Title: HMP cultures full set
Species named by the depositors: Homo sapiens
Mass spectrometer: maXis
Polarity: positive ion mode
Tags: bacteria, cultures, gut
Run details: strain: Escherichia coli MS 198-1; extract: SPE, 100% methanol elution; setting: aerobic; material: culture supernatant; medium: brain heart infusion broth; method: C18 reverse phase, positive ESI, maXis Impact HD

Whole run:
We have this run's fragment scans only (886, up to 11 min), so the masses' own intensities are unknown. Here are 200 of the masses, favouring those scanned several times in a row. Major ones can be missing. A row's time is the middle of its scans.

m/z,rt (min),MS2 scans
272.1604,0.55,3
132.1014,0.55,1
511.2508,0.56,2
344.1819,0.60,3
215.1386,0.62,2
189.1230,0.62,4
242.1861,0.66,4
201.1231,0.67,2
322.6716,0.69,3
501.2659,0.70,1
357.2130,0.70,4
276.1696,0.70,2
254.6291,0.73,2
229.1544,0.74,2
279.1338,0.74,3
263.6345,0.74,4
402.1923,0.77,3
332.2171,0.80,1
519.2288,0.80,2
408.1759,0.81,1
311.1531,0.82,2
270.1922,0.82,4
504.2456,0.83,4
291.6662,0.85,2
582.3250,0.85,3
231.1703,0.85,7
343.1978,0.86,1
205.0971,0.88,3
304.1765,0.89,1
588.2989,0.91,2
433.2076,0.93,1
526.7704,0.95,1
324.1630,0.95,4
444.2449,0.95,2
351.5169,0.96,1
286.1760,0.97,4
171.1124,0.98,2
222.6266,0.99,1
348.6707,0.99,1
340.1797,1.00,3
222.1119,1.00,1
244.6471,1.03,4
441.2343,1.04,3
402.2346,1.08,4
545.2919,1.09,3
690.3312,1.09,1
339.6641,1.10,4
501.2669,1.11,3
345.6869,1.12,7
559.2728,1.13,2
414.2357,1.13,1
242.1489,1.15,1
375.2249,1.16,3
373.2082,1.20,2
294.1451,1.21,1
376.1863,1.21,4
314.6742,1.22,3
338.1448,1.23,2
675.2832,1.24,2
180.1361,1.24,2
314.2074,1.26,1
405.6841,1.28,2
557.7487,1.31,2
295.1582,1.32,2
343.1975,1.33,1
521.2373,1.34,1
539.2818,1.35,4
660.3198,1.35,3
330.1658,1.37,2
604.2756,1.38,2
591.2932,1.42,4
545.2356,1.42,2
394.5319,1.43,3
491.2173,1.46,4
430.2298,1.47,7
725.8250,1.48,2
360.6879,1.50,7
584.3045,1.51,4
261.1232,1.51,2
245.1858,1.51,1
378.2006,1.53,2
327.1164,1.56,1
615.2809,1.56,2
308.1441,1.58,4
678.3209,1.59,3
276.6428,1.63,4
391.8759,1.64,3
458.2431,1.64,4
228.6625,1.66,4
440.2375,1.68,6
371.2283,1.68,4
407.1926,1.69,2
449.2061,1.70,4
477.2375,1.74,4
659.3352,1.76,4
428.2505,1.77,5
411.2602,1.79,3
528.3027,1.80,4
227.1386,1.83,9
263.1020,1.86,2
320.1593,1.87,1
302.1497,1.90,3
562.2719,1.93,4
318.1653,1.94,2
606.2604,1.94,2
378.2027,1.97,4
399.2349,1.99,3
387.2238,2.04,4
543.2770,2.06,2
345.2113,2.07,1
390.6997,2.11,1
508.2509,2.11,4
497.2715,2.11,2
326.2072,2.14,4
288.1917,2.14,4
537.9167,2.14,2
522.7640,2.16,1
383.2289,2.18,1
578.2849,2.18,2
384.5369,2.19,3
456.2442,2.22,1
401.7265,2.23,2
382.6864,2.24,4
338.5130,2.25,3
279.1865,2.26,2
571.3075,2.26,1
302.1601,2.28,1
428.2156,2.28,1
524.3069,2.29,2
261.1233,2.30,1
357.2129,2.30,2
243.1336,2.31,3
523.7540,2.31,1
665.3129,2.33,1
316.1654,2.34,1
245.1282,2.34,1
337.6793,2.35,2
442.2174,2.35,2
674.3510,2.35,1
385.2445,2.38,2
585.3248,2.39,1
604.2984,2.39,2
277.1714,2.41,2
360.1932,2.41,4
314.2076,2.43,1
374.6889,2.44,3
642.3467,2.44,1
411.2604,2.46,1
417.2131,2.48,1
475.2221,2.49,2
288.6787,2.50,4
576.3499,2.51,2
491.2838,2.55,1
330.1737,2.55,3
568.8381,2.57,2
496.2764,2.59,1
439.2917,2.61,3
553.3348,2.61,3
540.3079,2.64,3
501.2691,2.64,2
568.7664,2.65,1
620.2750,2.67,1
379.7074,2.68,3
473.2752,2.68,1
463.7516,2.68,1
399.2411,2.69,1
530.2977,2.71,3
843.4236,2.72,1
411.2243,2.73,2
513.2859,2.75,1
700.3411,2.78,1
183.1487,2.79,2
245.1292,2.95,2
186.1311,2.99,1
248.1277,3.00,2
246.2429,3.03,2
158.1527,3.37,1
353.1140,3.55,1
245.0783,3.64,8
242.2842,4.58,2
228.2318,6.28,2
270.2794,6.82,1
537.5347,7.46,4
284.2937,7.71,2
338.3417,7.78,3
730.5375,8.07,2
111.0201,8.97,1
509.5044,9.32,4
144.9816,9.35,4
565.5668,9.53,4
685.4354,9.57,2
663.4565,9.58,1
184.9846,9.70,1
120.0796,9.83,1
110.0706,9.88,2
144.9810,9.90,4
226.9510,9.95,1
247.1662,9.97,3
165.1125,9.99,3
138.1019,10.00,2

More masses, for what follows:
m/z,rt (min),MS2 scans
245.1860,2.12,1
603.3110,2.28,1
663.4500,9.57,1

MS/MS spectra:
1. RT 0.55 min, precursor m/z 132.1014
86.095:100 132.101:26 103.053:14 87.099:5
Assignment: Tentatively Leucine, CC(C)CC(N)C(=O)O or a related isomer (C6H13NO2, [M+H]+). Estimated probability 0.54. Likely class: Carboxylic acids and derivatives. This scan alone may not settle the call.
Peak formulas, by exact mass: m/z 132.101 C6H14NO2+ (precursor); m/z 86.095 C5H12N+ (CH2O2 lost)

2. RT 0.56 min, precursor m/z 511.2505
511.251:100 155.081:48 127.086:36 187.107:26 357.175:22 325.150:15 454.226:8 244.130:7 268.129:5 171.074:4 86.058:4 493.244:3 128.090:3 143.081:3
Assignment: Tentatively CC(NC(=O)C1CCCN1C(=O)CNC(=O)C1CC(O)CN1C(=O)C1CCCN1C(=O)CN)C(=O)O or a related isomer (C22H34N6O8, [M+H]+). Estimated probability 0.59. Likely class: Polypeptides.
Peak formulas, by exact mass: m/z 511.251 C22H35N6O8+ (precursor); m/z 454.226 C20H32N5O7+ (C2H3NO lost); m/z 357.175 C15H25N4O6+; m/z 325.150 C14H21N4O5+; m/z 268.129 C12H18N3O4+; m/z 187.107 C8H15N2O3+; m/z 155.081 C7H11N2O2+; m/z 143.081 C6H11N2O2+; m/z 127.086 C6H11N2O+

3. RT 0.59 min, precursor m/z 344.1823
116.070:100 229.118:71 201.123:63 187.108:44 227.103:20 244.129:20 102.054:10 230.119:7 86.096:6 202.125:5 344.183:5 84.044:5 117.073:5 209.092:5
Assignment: Tentatively Val-Glu-Pro, CC(C)C(N)C(=O)NC(CCC(=O)O)C(=O)N1CCCC1C(=O)O or a related isomer (C15H25N3O6, [M+H]+). Estimated probability 0.63. Likely class: Carboxylic acids and derivatives.
Peak formulas, by exact mass: m/z 344.183 C15H26N3O6+ (precursor); m/z 244.129 C10H18N3O4+; m/z 230.119 C14H16NO2+; m/z 229.118 C10H17N2O4+; m/z 227.103 C10H15N2O4+; m/z 209.092 C10H13N2O3+; m/z 201.123 C9H17N2O3+; m/z 187.108 C8H15N2O3+; m/z 116.070 C5H10NO2+; m/z 102.054 C4H8NO2+; m/z 86.096 C5H12N+; m/z 84.044 C4H6NO+

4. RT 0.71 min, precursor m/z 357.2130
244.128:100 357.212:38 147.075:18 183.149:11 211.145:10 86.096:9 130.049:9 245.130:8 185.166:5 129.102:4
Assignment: Tentatively Ile-Pro-Gln, CCC(C)C(N)C(=O)N1CCCC1C(=O)NC(CCC(N)=O)C(=O)O or a related isomer (C16H28N4O5, [M+H]+). Estimated probability 0.52.
Peak formulas, by exact mass: m/z 357.212 C16H29N4O5+ (precursor); m/z 244.128 C10H18N3O4+; m/z 211.145 C11H19N2O2+; m/z 183.149 C10H19N2O+; m/z 147.075 C5H11N2O3+; m/z 130.049 C5H8NO3+; m/z 129.102 C6H13N2O+; m/z 86.096 C5H12N+
Chance of each structure for C16H28N4O5 [M+H]+: Ile-Pro-Gln, CCC(C)C(N)C(=O)N1CCCC1C(=O)NC(CCC(N)=O)C(=O)O, p=26%; Leu-Pro-Gln, CC(C)CC(N)C(=O)N1CCCC1C(=O)NC(CCC(N)=O)C(=O)O, p=15%; other, p=59%

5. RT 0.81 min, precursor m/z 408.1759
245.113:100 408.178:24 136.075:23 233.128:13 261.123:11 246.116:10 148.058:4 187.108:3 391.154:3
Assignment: Likely Tyr-Pro-Glu, NC(Cc1ccc(O)cc1)C(=O)N1CCCC1C(=O)NC(CCC(=O)O)C(=O)O or a close isomer (C19H25N3O7, [M+H]+). Estimated probability 0.76. Likely class: Polypeptides.
Peak formulas, by exact mass: m/z 408.178 C19H26N3O7+ (precursor); m/z 261.123 C14H17N2O3+; m/z 245.113 C10H17N2O5+; m/z 233.128 C13H17N2O2+; m/z 136.075 C8H10NO+

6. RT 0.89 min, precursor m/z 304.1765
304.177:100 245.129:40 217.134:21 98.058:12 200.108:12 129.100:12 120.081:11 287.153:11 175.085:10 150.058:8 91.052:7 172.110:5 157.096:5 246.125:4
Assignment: Likely N=C(N)NCCCC1NC(=O)C(Cc2ccccc2)NC1=O or a close isomer (C15H21N5O2, [M+H]+). Estimated probability 0.70. Likely class: Carboxylic acids and derivatives.
Peak formulas, by exact mass: m/z 304.177 C15H22N5O2+ (precursor); m/z 245.129 C14H17N2O2+ (CH5N3 lost); m/z 217.134 C13H17N2O+ (C2H5N3O lost); m/z 175.085 C10H11N2O+; m/z 120.081 C8H10N+

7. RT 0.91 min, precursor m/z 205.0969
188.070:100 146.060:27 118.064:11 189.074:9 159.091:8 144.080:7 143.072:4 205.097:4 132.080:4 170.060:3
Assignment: Tryptophan, C11H12N2O2, [M+H]+, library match (level 2). SMILES NC(Cc1c[nH]c2ccccc12)C(=O)O Alternative with the same formula: O=C(O)CNCc1c[nH]c2ccccc12.
Peak formulas, by exact mass: m/z 205.097 C11H13N2O2+ (precursor); m/z 188.070 C11H10NO2+ (NH3 lost); m/z 170.060 C11H8NO+ (H2O + NH3 lost); m/z 159.091 C10H11N2+ (CH2O2 lost); m/z 146.060 C9H8NO+ (C2H5NO lost); m/z 144.080 C10H10N+ (CH3NO2 lost); m/z 132.080 C9H10N+ (C2H3NO2 lost); m/z 118.064 C8H8N+ (C3H5NO2 lost)

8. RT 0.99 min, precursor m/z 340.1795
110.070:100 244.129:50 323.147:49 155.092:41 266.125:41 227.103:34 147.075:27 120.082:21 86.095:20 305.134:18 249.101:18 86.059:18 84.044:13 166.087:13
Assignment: Likely Alogliptin, Cn1c(=O)cc(N2CCCC(N)C2)n(Cc2ccccc2C#N)c1=O or a close isomer (C18H21N5O2, [M+H]+). This scan alone may not settle the call. Estimated probability 0.74.
Peak formulas, by exact mass: m/z 323.147 C18H19N4O2+ (NH3 lost); m/z 249.101 C16H13N2O+ (C2H9N3O lost); m/z 244.129 C13H16N4O+•; m/z 227.103 C13H13N3O+•; m/z 166.087 C9H12NO2+; m/z 155.092 C6H11N4O+; m/z 110.070 C5H8N3+; m/z 86.095 C5H12N+; m/z 84.044 C4H6NO+
Chance of each structure for C18H21N5O2 [M+H]+: Alogliptin, Cn1c(=O)cc(N2CCCC(N)C2)n(Cc2ccccc2C#N)c1=O, p=40%; other, p=60%

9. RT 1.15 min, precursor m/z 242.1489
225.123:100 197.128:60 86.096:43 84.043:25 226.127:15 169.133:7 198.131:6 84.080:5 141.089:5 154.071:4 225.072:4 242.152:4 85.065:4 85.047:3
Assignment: Tentatively CC(C)CC1NC(=O)C(CCC(N)=O)NC1=O or a related isomer (C11H19N3O3, [M+H]+). Estimated probability 0.68. Likely class: Carboxylic acids and derivatives.
Peak formulas, by exact mass: m/z 242.152 C11H20N3O3+ (precursor); m/z 225.123 C11H17N2O3+ (NH3 lost); m/z 197.128 C10H17N2O2+ (CH3NO lost); m/z 169.133 C9H17N2O+ (C2H3NO2 lost); m/z 86.096 C5H12N+; m/z 84.080 C5H10N+

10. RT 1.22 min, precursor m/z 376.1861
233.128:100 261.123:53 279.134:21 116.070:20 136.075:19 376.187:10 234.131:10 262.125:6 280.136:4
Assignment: Likely Pro-Tyr-Pro, O=C(NC(Cc1ccc(O)cc1)C(=O)N1CCCC1C(=O)O)C1CCCN1 or a close isomer (C19H25N3O5, [M+H]+). Estimated probability 0.74.
Peak formulas, by exact mass: m/z 376.187 C19H26N3O5+ (precursor); m/z 279.134 C14H19N2O4+ (C5H7NO lost); m/z 261.123 C14H17N2O3+; m/z 233.128 C13H17N2O2+; m/z 136.075 C8H10NO+; m/z 116.070 C5H10NO2+

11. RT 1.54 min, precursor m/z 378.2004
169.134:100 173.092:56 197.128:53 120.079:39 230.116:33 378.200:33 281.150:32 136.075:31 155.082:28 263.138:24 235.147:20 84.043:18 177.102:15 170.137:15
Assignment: Tentatively Tyr-Val-Pro, CC(C)C(NC(=O)C(N)Cc1ccc(O)cc1)C(=O)N1CCCC1C(=O)O or a related isomer (C19H27N3O5, [M+H]+). Estimated probability 0.56. Likely class: Carboxylic acids and derivatives. This scan alone may not settle the call.
Peak formulas, by exact mass: m/z 378.200 C19H28N3O5+ (precursor); m/z 281.150 C14H21N2O4+ (C5H7NO lost); m/z 263.138 C14H19N2O3+; m/z 235.147 C18H19+; m/z 230.116 C14H16NO2+; m/z 197.128 C10H17N2O2+; m/z 177.102 C10H13N2O+; m/z 173.092 C7H13N2O3+; m/z 169.134 C9H17N2O+; m/z 136.075 C8H10NO+

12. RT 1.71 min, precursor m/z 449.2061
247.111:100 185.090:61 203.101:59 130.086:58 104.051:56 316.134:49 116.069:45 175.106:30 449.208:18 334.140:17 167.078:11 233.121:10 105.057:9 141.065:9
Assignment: Likely CSCCC(NC(=O)C(NC(=O)C(N)C(C)O)C(C)O)C(=O)N1CCCC1C(=O)O or a close isomer (C18H32N4O7S, [M+H]+). Estimated probability 0.77.
Peak formulas, by exact mass: m/z 449.208 C18H33N4O7S+ (precursor); m/z 247.111 C10H19N2O3S+; m/z 233.121 C11H21O3S+; m/z 203.101 C8H15N2O4+; m/z 185.090 C8H13N2O3+; m/z 175.106 C7H15N2O3+; m/z 141.065 C6H9N2O2+; m/z 130.086 C6H12NO2+; m/z 116.069 C5H10NO2+

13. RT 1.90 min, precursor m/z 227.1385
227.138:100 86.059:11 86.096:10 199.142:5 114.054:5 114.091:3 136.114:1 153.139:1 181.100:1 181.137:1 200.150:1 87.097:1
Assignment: cyclo(L-Leu-L-4-Hyp), C11H18N2O3, [M+H]+, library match (level 2). SMILES CC(C)CC1NC(=O)C2CC(O)CN2C1=O Regioisomers cannot be ruled out by MS2.
Peak formulas, by exact mass: m/z 227.138 C11H19N2O3+ (precursor); m/z 199.142 C10H19N2O2+ (CO lost); m/z 153.139 C9H17N2+ (C2H2O3 lost); m/z 114.091 C6H12NO+; m/z 114.054 C5H8NO2+; m/z 86.096 C5H12N+; m/z 86.059 C4H8NO+

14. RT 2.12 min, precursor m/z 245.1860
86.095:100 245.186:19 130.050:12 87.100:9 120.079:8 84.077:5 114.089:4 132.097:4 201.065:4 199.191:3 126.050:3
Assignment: Tentatively Leucylleucine, CC(C)CC(N)C(=O)NC(CC(C)C)C(=O)O or a related isomer (C12H24N2O3, [M+H]+). Estimated probability 0.67. Likely class: Carboxylic acids and derivatives. This scan alone may not settle the call.
Peak formulas, by exact mass: m/z 245.186 C12H25N2O3+ (precursor); m/z 130.050 C5H8NO3+; m/z 120.079 C8H10N+; m/z 86.095 C5H12N+
Chance of each structure for C12H24N2O3 [M+H]+: Leucylleucine, CC(C)CC(N)C(=O)NC(CC(C)C)C(=O)O, p=35%; H-Leu-Ile-OH, CCC(C)C(NC(=O)C(N)CC(C)C)C(=O)O, p=4%; other, p=61%

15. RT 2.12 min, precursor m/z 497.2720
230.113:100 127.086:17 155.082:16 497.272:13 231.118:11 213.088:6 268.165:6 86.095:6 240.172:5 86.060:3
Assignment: Tentatively CCC(C)C(NC(=O)C1CCCN1C(=O)CN)C(=O)N1CCCC1C(=O)NC(CC(N)=O)C(=O)O or a related isomer (C22H36N6O7, [M+H]+). Estimated probability 0.52.
Peak formulas, by exact mass: m/z 497.272 C22H37N6O7+ (precursor); m/z 268.165 C13H22N3O3+; m/z 230.113 C9H16N3O4+; m/z 155.082 C7H11N2O2+; m/z 127.086 C6H11N2O+; m/z 86.095 C5H12N+

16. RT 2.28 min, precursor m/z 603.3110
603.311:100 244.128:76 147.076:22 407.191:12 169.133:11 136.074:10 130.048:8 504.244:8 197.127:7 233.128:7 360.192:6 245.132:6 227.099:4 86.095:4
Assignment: Likely CC(C)C(N)C(=O)N1CCCC1C(=O)NC(Cc1ccc(O)cc1)C(=O)N1CCCC1C(=O)NC(CCC(N)=O)C(=O)O or a close isomer (C29H42N6O8, [M+H]+). Estimated probability 0.75. Likely class: Polypeptides.
Peak formulas, by exact mass: m/z 603.311 C29H43N6O8+ (precursor); m/z 504.244 C24H34N5O7+ (C5H9NO lost); m/z 407.191 C19H27N4O6+; m/z 360.192 C19H26N3O4+; m/z 244.128 C10H18N3O4+; m/z 233.128 C13H17N2O2+; m/z 227.099 C5H15N4O6+; m/z 197.127 C10H17N2O2+; m/z 169.133 C9H17N2O+; m/z 147.076 C5H11N2O3+; m/z 86.095 C5H12N+

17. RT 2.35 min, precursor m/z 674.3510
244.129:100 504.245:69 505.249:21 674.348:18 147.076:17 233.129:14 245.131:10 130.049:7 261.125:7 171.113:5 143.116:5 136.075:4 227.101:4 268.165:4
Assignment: Tentatively CC(N)C(=O)NC(C(=O)N1CCCC1C(=O)NC(Cc1ccc(O)cc1)C(=O)N1CCCC1C(=O)NC(CCC(N)=O)C(=O)O)C(C)C or a related isomer (C32H47N7O9, [M+H]+). Estimated probability 0.51.
Peak formulas, by exact mass: m/z 674.348 C32H48N7O9+ (precursor); m/z 268.165 C13H22N3O3+; m/z 233.129 C13H17N2O2+; m/z 227.101 C10H15N2O4+; m/z 171.113 C8H15N2O2+; m/z 147.076 C5H11N2O3+; m/z 136.075 C8H10NO+; m/z 130.049 C5H8NO3+

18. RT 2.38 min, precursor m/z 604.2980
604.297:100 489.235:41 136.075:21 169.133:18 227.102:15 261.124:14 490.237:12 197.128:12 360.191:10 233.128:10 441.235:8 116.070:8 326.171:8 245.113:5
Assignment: Likely beta-casochemotide-1, CC(C)C(NC(=O)C1CCCN1C(=O)C(N)Cc1ccc(O)cc1)C(=O)NC(CCC(=O)O)C(=O)N1CCCC1C(=O)O or a close isomer (C29H41N5O9, [M+H]+). Estimated probability 0.77. Likely class: Polypeptides.
Peak formulas, by exact mass: m/z 604.297 C29H42N5O9+ (precursor); m/z 489.235 C24H33N4O7+; m/z 360.191 C19H26N3O4+; m/z 261.124 C14H17N2O3+; m/z 245.113 C10H17N2O5+; m/z 233.128 C13H17N2O2+; m/z 227.102 C10H15N2O4+; m/z 197.128 C10H17N2O2+; m/z 169.133 C9H17N2O+; m/z 136.075 C8H10NO+; m/z 116.070 C5H10NO2+

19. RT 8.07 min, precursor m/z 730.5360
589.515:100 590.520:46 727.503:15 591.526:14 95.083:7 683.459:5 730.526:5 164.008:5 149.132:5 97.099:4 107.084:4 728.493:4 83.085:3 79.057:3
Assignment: Level 3: PE 35:2 | C40H76NO8P | [M+H]+.
Peak formulas, by exact mass: m/z 589.515 C38H69O4+; m/z 149.132 C11H17+; m/z 107.084 C8H11+

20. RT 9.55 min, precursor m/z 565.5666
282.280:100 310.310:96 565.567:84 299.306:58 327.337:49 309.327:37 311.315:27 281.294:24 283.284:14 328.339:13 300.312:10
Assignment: Likely N-[2-(hexadecanoylamino)ethyl]octadecanamide, CCCCCCCCCCCCCCCCCC(=O)NCCNC(=O)CCCCCCCCCCCCCCC or a close isomer (C36H72N2O2, [M+H]+). Estimated probability 0.73. Likely class: Fatty Acyls.
Peak formulas, by exact mass: m/z 565.567 C36H73N2O2+ (precursor); m/z 327.337 C20H43N2O+; m/z 310.310 C20H40NO+; m/z 309.327 C20H41N2+; m/z 299.306 C18H39N2O+; m/z 282.280 C18H36NO+; m/z 281.294 C18H37N2+

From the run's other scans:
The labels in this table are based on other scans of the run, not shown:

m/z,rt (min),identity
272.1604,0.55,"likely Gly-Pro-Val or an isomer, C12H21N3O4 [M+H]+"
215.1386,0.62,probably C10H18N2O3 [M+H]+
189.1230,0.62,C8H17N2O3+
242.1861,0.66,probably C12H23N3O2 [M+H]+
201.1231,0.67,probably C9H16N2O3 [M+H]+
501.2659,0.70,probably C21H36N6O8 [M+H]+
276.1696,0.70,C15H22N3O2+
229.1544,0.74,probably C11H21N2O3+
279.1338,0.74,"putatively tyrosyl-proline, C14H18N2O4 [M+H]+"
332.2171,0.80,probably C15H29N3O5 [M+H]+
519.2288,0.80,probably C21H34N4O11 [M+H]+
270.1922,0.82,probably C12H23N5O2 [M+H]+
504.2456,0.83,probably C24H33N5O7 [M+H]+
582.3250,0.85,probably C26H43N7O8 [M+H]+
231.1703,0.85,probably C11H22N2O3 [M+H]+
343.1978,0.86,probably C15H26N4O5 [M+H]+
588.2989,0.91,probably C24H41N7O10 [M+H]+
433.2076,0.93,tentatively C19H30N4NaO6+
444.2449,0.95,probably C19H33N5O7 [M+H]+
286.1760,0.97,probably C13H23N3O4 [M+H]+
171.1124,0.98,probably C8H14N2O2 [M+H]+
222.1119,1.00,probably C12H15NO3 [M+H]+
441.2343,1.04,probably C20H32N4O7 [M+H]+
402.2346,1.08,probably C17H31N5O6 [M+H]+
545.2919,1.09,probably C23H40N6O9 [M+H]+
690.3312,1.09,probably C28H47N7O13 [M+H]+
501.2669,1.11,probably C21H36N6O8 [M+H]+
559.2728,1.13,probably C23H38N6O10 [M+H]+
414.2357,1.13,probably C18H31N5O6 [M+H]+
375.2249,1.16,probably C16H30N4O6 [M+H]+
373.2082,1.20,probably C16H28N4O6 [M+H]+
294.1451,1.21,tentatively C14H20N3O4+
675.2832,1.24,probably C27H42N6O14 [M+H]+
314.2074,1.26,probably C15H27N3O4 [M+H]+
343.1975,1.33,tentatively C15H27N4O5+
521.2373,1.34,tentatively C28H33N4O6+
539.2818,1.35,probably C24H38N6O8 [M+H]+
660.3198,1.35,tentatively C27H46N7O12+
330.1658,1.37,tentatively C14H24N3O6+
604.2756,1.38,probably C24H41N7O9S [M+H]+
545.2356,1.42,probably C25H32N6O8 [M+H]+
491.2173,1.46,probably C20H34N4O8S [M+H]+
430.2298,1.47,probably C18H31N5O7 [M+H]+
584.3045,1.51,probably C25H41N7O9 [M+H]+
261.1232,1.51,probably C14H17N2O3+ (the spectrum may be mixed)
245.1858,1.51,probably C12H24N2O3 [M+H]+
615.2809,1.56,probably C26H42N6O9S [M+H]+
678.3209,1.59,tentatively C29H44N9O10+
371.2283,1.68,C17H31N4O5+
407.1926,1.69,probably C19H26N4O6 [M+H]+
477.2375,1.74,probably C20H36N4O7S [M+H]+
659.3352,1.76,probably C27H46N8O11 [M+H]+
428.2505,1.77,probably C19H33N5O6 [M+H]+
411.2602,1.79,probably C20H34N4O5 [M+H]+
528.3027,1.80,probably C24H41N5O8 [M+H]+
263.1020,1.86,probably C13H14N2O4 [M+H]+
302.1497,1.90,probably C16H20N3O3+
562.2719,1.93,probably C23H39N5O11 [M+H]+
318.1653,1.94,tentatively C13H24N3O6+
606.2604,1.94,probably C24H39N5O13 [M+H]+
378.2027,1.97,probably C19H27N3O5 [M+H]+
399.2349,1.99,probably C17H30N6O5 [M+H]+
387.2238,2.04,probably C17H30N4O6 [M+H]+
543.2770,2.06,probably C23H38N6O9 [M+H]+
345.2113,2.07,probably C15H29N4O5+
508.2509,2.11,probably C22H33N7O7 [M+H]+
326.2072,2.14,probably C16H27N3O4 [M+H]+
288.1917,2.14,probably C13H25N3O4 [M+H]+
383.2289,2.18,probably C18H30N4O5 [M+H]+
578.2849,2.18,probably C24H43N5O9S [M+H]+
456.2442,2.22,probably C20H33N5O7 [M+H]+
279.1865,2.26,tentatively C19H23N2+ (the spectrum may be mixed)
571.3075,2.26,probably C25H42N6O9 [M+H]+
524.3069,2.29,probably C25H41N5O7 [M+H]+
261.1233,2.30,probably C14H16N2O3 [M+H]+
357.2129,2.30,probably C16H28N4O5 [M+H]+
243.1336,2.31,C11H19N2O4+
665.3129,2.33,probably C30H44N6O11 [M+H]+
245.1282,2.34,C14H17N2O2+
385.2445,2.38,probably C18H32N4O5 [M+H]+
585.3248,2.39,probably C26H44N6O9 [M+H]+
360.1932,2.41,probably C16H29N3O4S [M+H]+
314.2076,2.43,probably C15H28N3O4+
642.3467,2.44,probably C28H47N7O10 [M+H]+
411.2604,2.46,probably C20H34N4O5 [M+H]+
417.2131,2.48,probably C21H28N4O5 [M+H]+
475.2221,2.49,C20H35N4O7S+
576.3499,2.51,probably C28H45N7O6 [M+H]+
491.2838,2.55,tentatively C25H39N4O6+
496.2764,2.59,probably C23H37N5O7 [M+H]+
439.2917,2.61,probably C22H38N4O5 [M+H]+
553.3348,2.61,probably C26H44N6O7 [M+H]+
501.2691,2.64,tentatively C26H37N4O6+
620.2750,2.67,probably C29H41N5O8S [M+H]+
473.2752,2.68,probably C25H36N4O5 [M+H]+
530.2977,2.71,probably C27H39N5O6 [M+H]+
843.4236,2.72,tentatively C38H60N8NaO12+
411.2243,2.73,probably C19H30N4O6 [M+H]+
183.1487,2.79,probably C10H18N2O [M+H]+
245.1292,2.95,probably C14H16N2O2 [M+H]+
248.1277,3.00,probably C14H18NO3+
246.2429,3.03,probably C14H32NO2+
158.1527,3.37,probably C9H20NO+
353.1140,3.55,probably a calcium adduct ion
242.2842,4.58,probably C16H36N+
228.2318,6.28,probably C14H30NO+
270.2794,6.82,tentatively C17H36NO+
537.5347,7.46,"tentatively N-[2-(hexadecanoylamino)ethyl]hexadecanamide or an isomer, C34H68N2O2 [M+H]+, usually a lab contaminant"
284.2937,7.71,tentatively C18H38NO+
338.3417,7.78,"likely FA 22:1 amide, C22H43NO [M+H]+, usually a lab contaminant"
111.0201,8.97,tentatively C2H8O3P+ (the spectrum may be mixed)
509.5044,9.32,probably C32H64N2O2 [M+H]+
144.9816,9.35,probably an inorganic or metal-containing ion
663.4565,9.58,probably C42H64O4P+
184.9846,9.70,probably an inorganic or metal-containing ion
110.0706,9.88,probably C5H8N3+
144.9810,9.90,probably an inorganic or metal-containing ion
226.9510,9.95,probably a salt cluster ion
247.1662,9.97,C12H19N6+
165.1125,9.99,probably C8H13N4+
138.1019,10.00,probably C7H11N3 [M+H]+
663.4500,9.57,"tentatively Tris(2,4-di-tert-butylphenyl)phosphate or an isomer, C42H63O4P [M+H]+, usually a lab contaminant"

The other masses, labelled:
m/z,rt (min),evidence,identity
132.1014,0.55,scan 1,"tentatively Leucine or an isomer, C6H13NO2 [M+H]+"
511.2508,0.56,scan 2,"tentatively CC(NC(=O)C1CCCN1C(=O)CNC(=O)C1CC(O)CN1C(=O)C1CCCN1C(=O)CN)C(=O)O or an isomer, C22H34N6O8 [M+H]+"
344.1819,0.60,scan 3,"tentatively Val-Glu-Pro or an isomer, C15H25N3O6 [M+H]+"
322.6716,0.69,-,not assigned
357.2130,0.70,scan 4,"tentatively Ile-Pro-Gln or an isomer, C16H28N4O5 [M+H]+"
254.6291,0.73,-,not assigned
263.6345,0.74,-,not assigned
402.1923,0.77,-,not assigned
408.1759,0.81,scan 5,"likely Tyr-Pro-Glu or an isomer, C19H25N3O7 [M+H]+"
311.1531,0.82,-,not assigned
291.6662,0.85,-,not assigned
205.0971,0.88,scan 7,"putatively Tryptophan or an isomer, C11H12N2O2 [M+H]+"
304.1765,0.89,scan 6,"likely N=C(N)NCCCC1NC(=O)C(Cc2ccccc2)NC1=O or an isomer, C15H21N5O2 [M+H]+"
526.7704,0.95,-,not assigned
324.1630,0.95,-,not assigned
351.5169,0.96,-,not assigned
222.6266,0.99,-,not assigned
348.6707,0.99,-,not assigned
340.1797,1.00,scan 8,"likely Alogliptin or an isomer, C18H21N5O2 [M+H]+"
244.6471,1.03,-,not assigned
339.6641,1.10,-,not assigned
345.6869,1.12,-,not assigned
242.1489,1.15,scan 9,"tentatively CC(C)CC1NC(=O)C(CCC(N)=O)NC1=O or an isomer, C11H19N3O3 [M+H]+"
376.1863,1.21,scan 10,"likely Pro-Tyr-Pro or an isomer, C19H25N3O5 [M+H]+"
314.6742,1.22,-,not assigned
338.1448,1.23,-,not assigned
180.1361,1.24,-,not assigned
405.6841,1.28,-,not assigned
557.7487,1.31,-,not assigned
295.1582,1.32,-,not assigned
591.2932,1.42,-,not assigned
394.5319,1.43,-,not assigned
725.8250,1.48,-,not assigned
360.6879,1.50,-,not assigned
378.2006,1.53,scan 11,"tentatively Tyr-Val-Pro or an isomer, C19H27N3O5 [M+H]+"
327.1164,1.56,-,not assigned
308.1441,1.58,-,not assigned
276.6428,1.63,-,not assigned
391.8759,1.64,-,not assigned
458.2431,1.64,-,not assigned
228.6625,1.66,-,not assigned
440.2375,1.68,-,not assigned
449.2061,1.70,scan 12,"likely CSCCC(NC(=O)C(NC(=O)C(N)C(C)O)C(C)O)C(=O)N1CCCC1C(=O)O or an isomer, C18H32N4O7S [M+H]+"
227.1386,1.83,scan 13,"putatively cyclo(L-Leu-L-4-Hyp) or an isomer, C11H18N2O3 [M+H]+"
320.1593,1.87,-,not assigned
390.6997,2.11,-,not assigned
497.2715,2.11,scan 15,"tentatively CCC(C)C(NC(=O)C1CCCN1C(=O)CN)C(=O)N1CCCC1C(=O)NC(CC(N)=O)C(=O)O or an isomer, C22H36N6O7 [M+H]+"
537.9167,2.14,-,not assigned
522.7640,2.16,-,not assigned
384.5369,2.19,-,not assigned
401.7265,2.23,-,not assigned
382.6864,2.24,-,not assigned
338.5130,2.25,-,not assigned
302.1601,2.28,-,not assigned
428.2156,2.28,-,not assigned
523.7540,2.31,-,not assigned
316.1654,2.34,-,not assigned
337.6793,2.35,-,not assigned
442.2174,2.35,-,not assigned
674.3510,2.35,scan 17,"tentatively CC(N)C(=O)NC(C(=O)N1CCCC1C(=O)NC(Cc1ccc(O)cc1)C(=O)N1CCCC1C(=O)NC(CCC(N)=O)C(=O)O)C(C)C or an isomer, C32H47N7O9 [M+H]+"
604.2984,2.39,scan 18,"likely beta-casochemotide-1 or an isomer, C29H41N5O9 [M+H]+"
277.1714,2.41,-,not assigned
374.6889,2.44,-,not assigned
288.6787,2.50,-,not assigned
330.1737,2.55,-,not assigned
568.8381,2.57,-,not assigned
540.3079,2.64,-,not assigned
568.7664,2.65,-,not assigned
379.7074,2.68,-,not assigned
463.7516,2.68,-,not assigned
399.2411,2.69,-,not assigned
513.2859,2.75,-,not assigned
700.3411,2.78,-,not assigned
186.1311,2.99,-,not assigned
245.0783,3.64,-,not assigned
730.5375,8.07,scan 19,"PE 35:2, C40H76NO8P [M+H]+"
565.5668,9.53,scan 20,"likely N-[2-(hexadecanoylamino)ethyl]octadecanamide or an isomer, C36H72N2O2 [M+H]+, usually a lab contaminant"
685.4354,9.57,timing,"probably [M+Na]+ of the molecule that gives 663.4500 (tentatively Tris(2,4-di-tert-butylphenyl)phosphate or an isomer), usually a lab contaminant"
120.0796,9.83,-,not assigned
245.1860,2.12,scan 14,"tentatively Leucylleucine or an isomer, C12H24N2O3 [M+H]+"
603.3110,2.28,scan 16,"likely CC(C)C(N)C(=O)N1CCCC1C(=O)NC(Cc1ccc(O)cc1)C(=O)N1CCCC1C(=O)NC(CCC(N)=O)C(=O)O or an isomer, C29H42N6O8 [M+H]+"

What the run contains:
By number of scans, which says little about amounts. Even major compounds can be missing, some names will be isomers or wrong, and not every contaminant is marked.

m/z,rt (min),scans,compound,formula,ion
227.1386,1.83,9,putatively cyclo(L-Leu-L-4-Hyp) or an isomer,C11H18N2O3,[M+H]+
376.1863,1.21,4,likely Pro-Tyr-Pro or an isomer,C19H25N3O5,[M+H]+
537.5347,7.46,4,"tentatively N-[2-(hexadecanoylamino)ethyl]hexadecanamide or an isomer, usually a lab contaminant",C34H68N2O2,[M+H]+
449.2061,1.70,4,likely CSCCC(NC(=O)C(NC(=O)C(N)C(C)O)C(C)O)C(=O)N1CCCC1C(=O)O or an isomer,C18H32N4O7S,[M+H]+
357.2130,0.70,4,tentatively Ile-Pro-Gln or an isomer,C16H28N4O5,[M+H]+
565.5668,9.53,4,"likely N-[2-(hexadecanoylamino)ethyl]octadecanamide or an isomer, usually a lab contaminant",C36H72N2O2,[M+H]+
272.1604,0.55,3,likely Gly-Pro-Val or an isomer,C12H21N3O4,[M+H]+
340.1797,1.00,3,likely Alogliptin or an isomer,C18H21N5O2,[M+H]+
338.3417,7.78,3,"likely FA 22:1 amide, usually a lab contaminant",C22H43NO,[M+H]+
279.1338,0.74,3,putatively tyrosyl-proline,C14H18N2O4,[M+H]+
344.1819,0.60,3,tentatively Val-Glu-Pro or an isomer,C15H25N3O6,[M+H]+
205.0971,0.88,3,putatively Tryptophan or an isomer,C11H12N2O2,[M+H]+
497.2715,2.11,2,tentatively CCC(C)C(NC(=O)C1CCCN1C(=O)CN)C(=O)N1CCCC1C(=O)NC(CC(N)=O)C(=O)O or an isomer,C22H36N6O7,[M+H]+
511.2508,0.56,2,tentatively CC(NC(=O)C1CCCN1C(=O)CNC(=O)C1CC(O)CN1C(=O)C1CCCN1C(=O)CN)C(=O)O or an isomer,C22H34N6O8,[M+H]+
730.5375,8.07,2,PE 35:2,C40H76NO8P,[M+H]+
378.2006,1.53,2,tentatively Tyr-Val-Pro or an isomer,C19H27N3O5,[M+H]+
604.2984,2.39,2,likely beta-casochemotide-1 or an isomer,C29H41N5O9,[M+H]+
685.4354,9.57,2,"tentatively Tris(2,4-di-tert-butylphenyl)phosphate or an isomer, usually a lab contaminant",C42H63O4P,probably [M+Na]+
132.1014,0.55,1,tentatively Leucine or an isomer,C6H13NO2,[M+H]+
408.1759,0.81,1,likely Tyr-Pro-Glu or an isomer,C19H25N3O7,[M+H]+
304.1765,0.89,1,likely N=C(N)NCCCC1NC(=O)C(Cc2ccccc2)NC1=O or an isomer,C15H21N5O2,[M+H]+
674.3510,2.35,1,tentatively CC(N)C(=O)NC(C(=O)N1CCCC1C(=O)NC(Cc1ccc(O)cc1)C(=O)N1CCCC1C(=O)NC(CCC(N)=O)C(=O)O)C(C)C or an isomer,C32H47N7O9,[M+H]+
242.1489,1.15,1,tentatively CC(C)CC1NC(=O)C(CCC(N)=O)NC1=O or an isomer,C11H19N3O3,[M+H]+
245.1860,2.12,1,tentatively Leucylleucine or an isomer,C12H24N2O3,[M+H]+
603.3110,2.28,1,likely CC(C)C(N)C(=O)N1CCCC1C(=O)NC(Cc1ccc(O)cc1)C(=O)N1CCCC1C(=O)NC(CCC(N)=O)C(=O)O or an isomer,C29H42N6O8,[M+H]+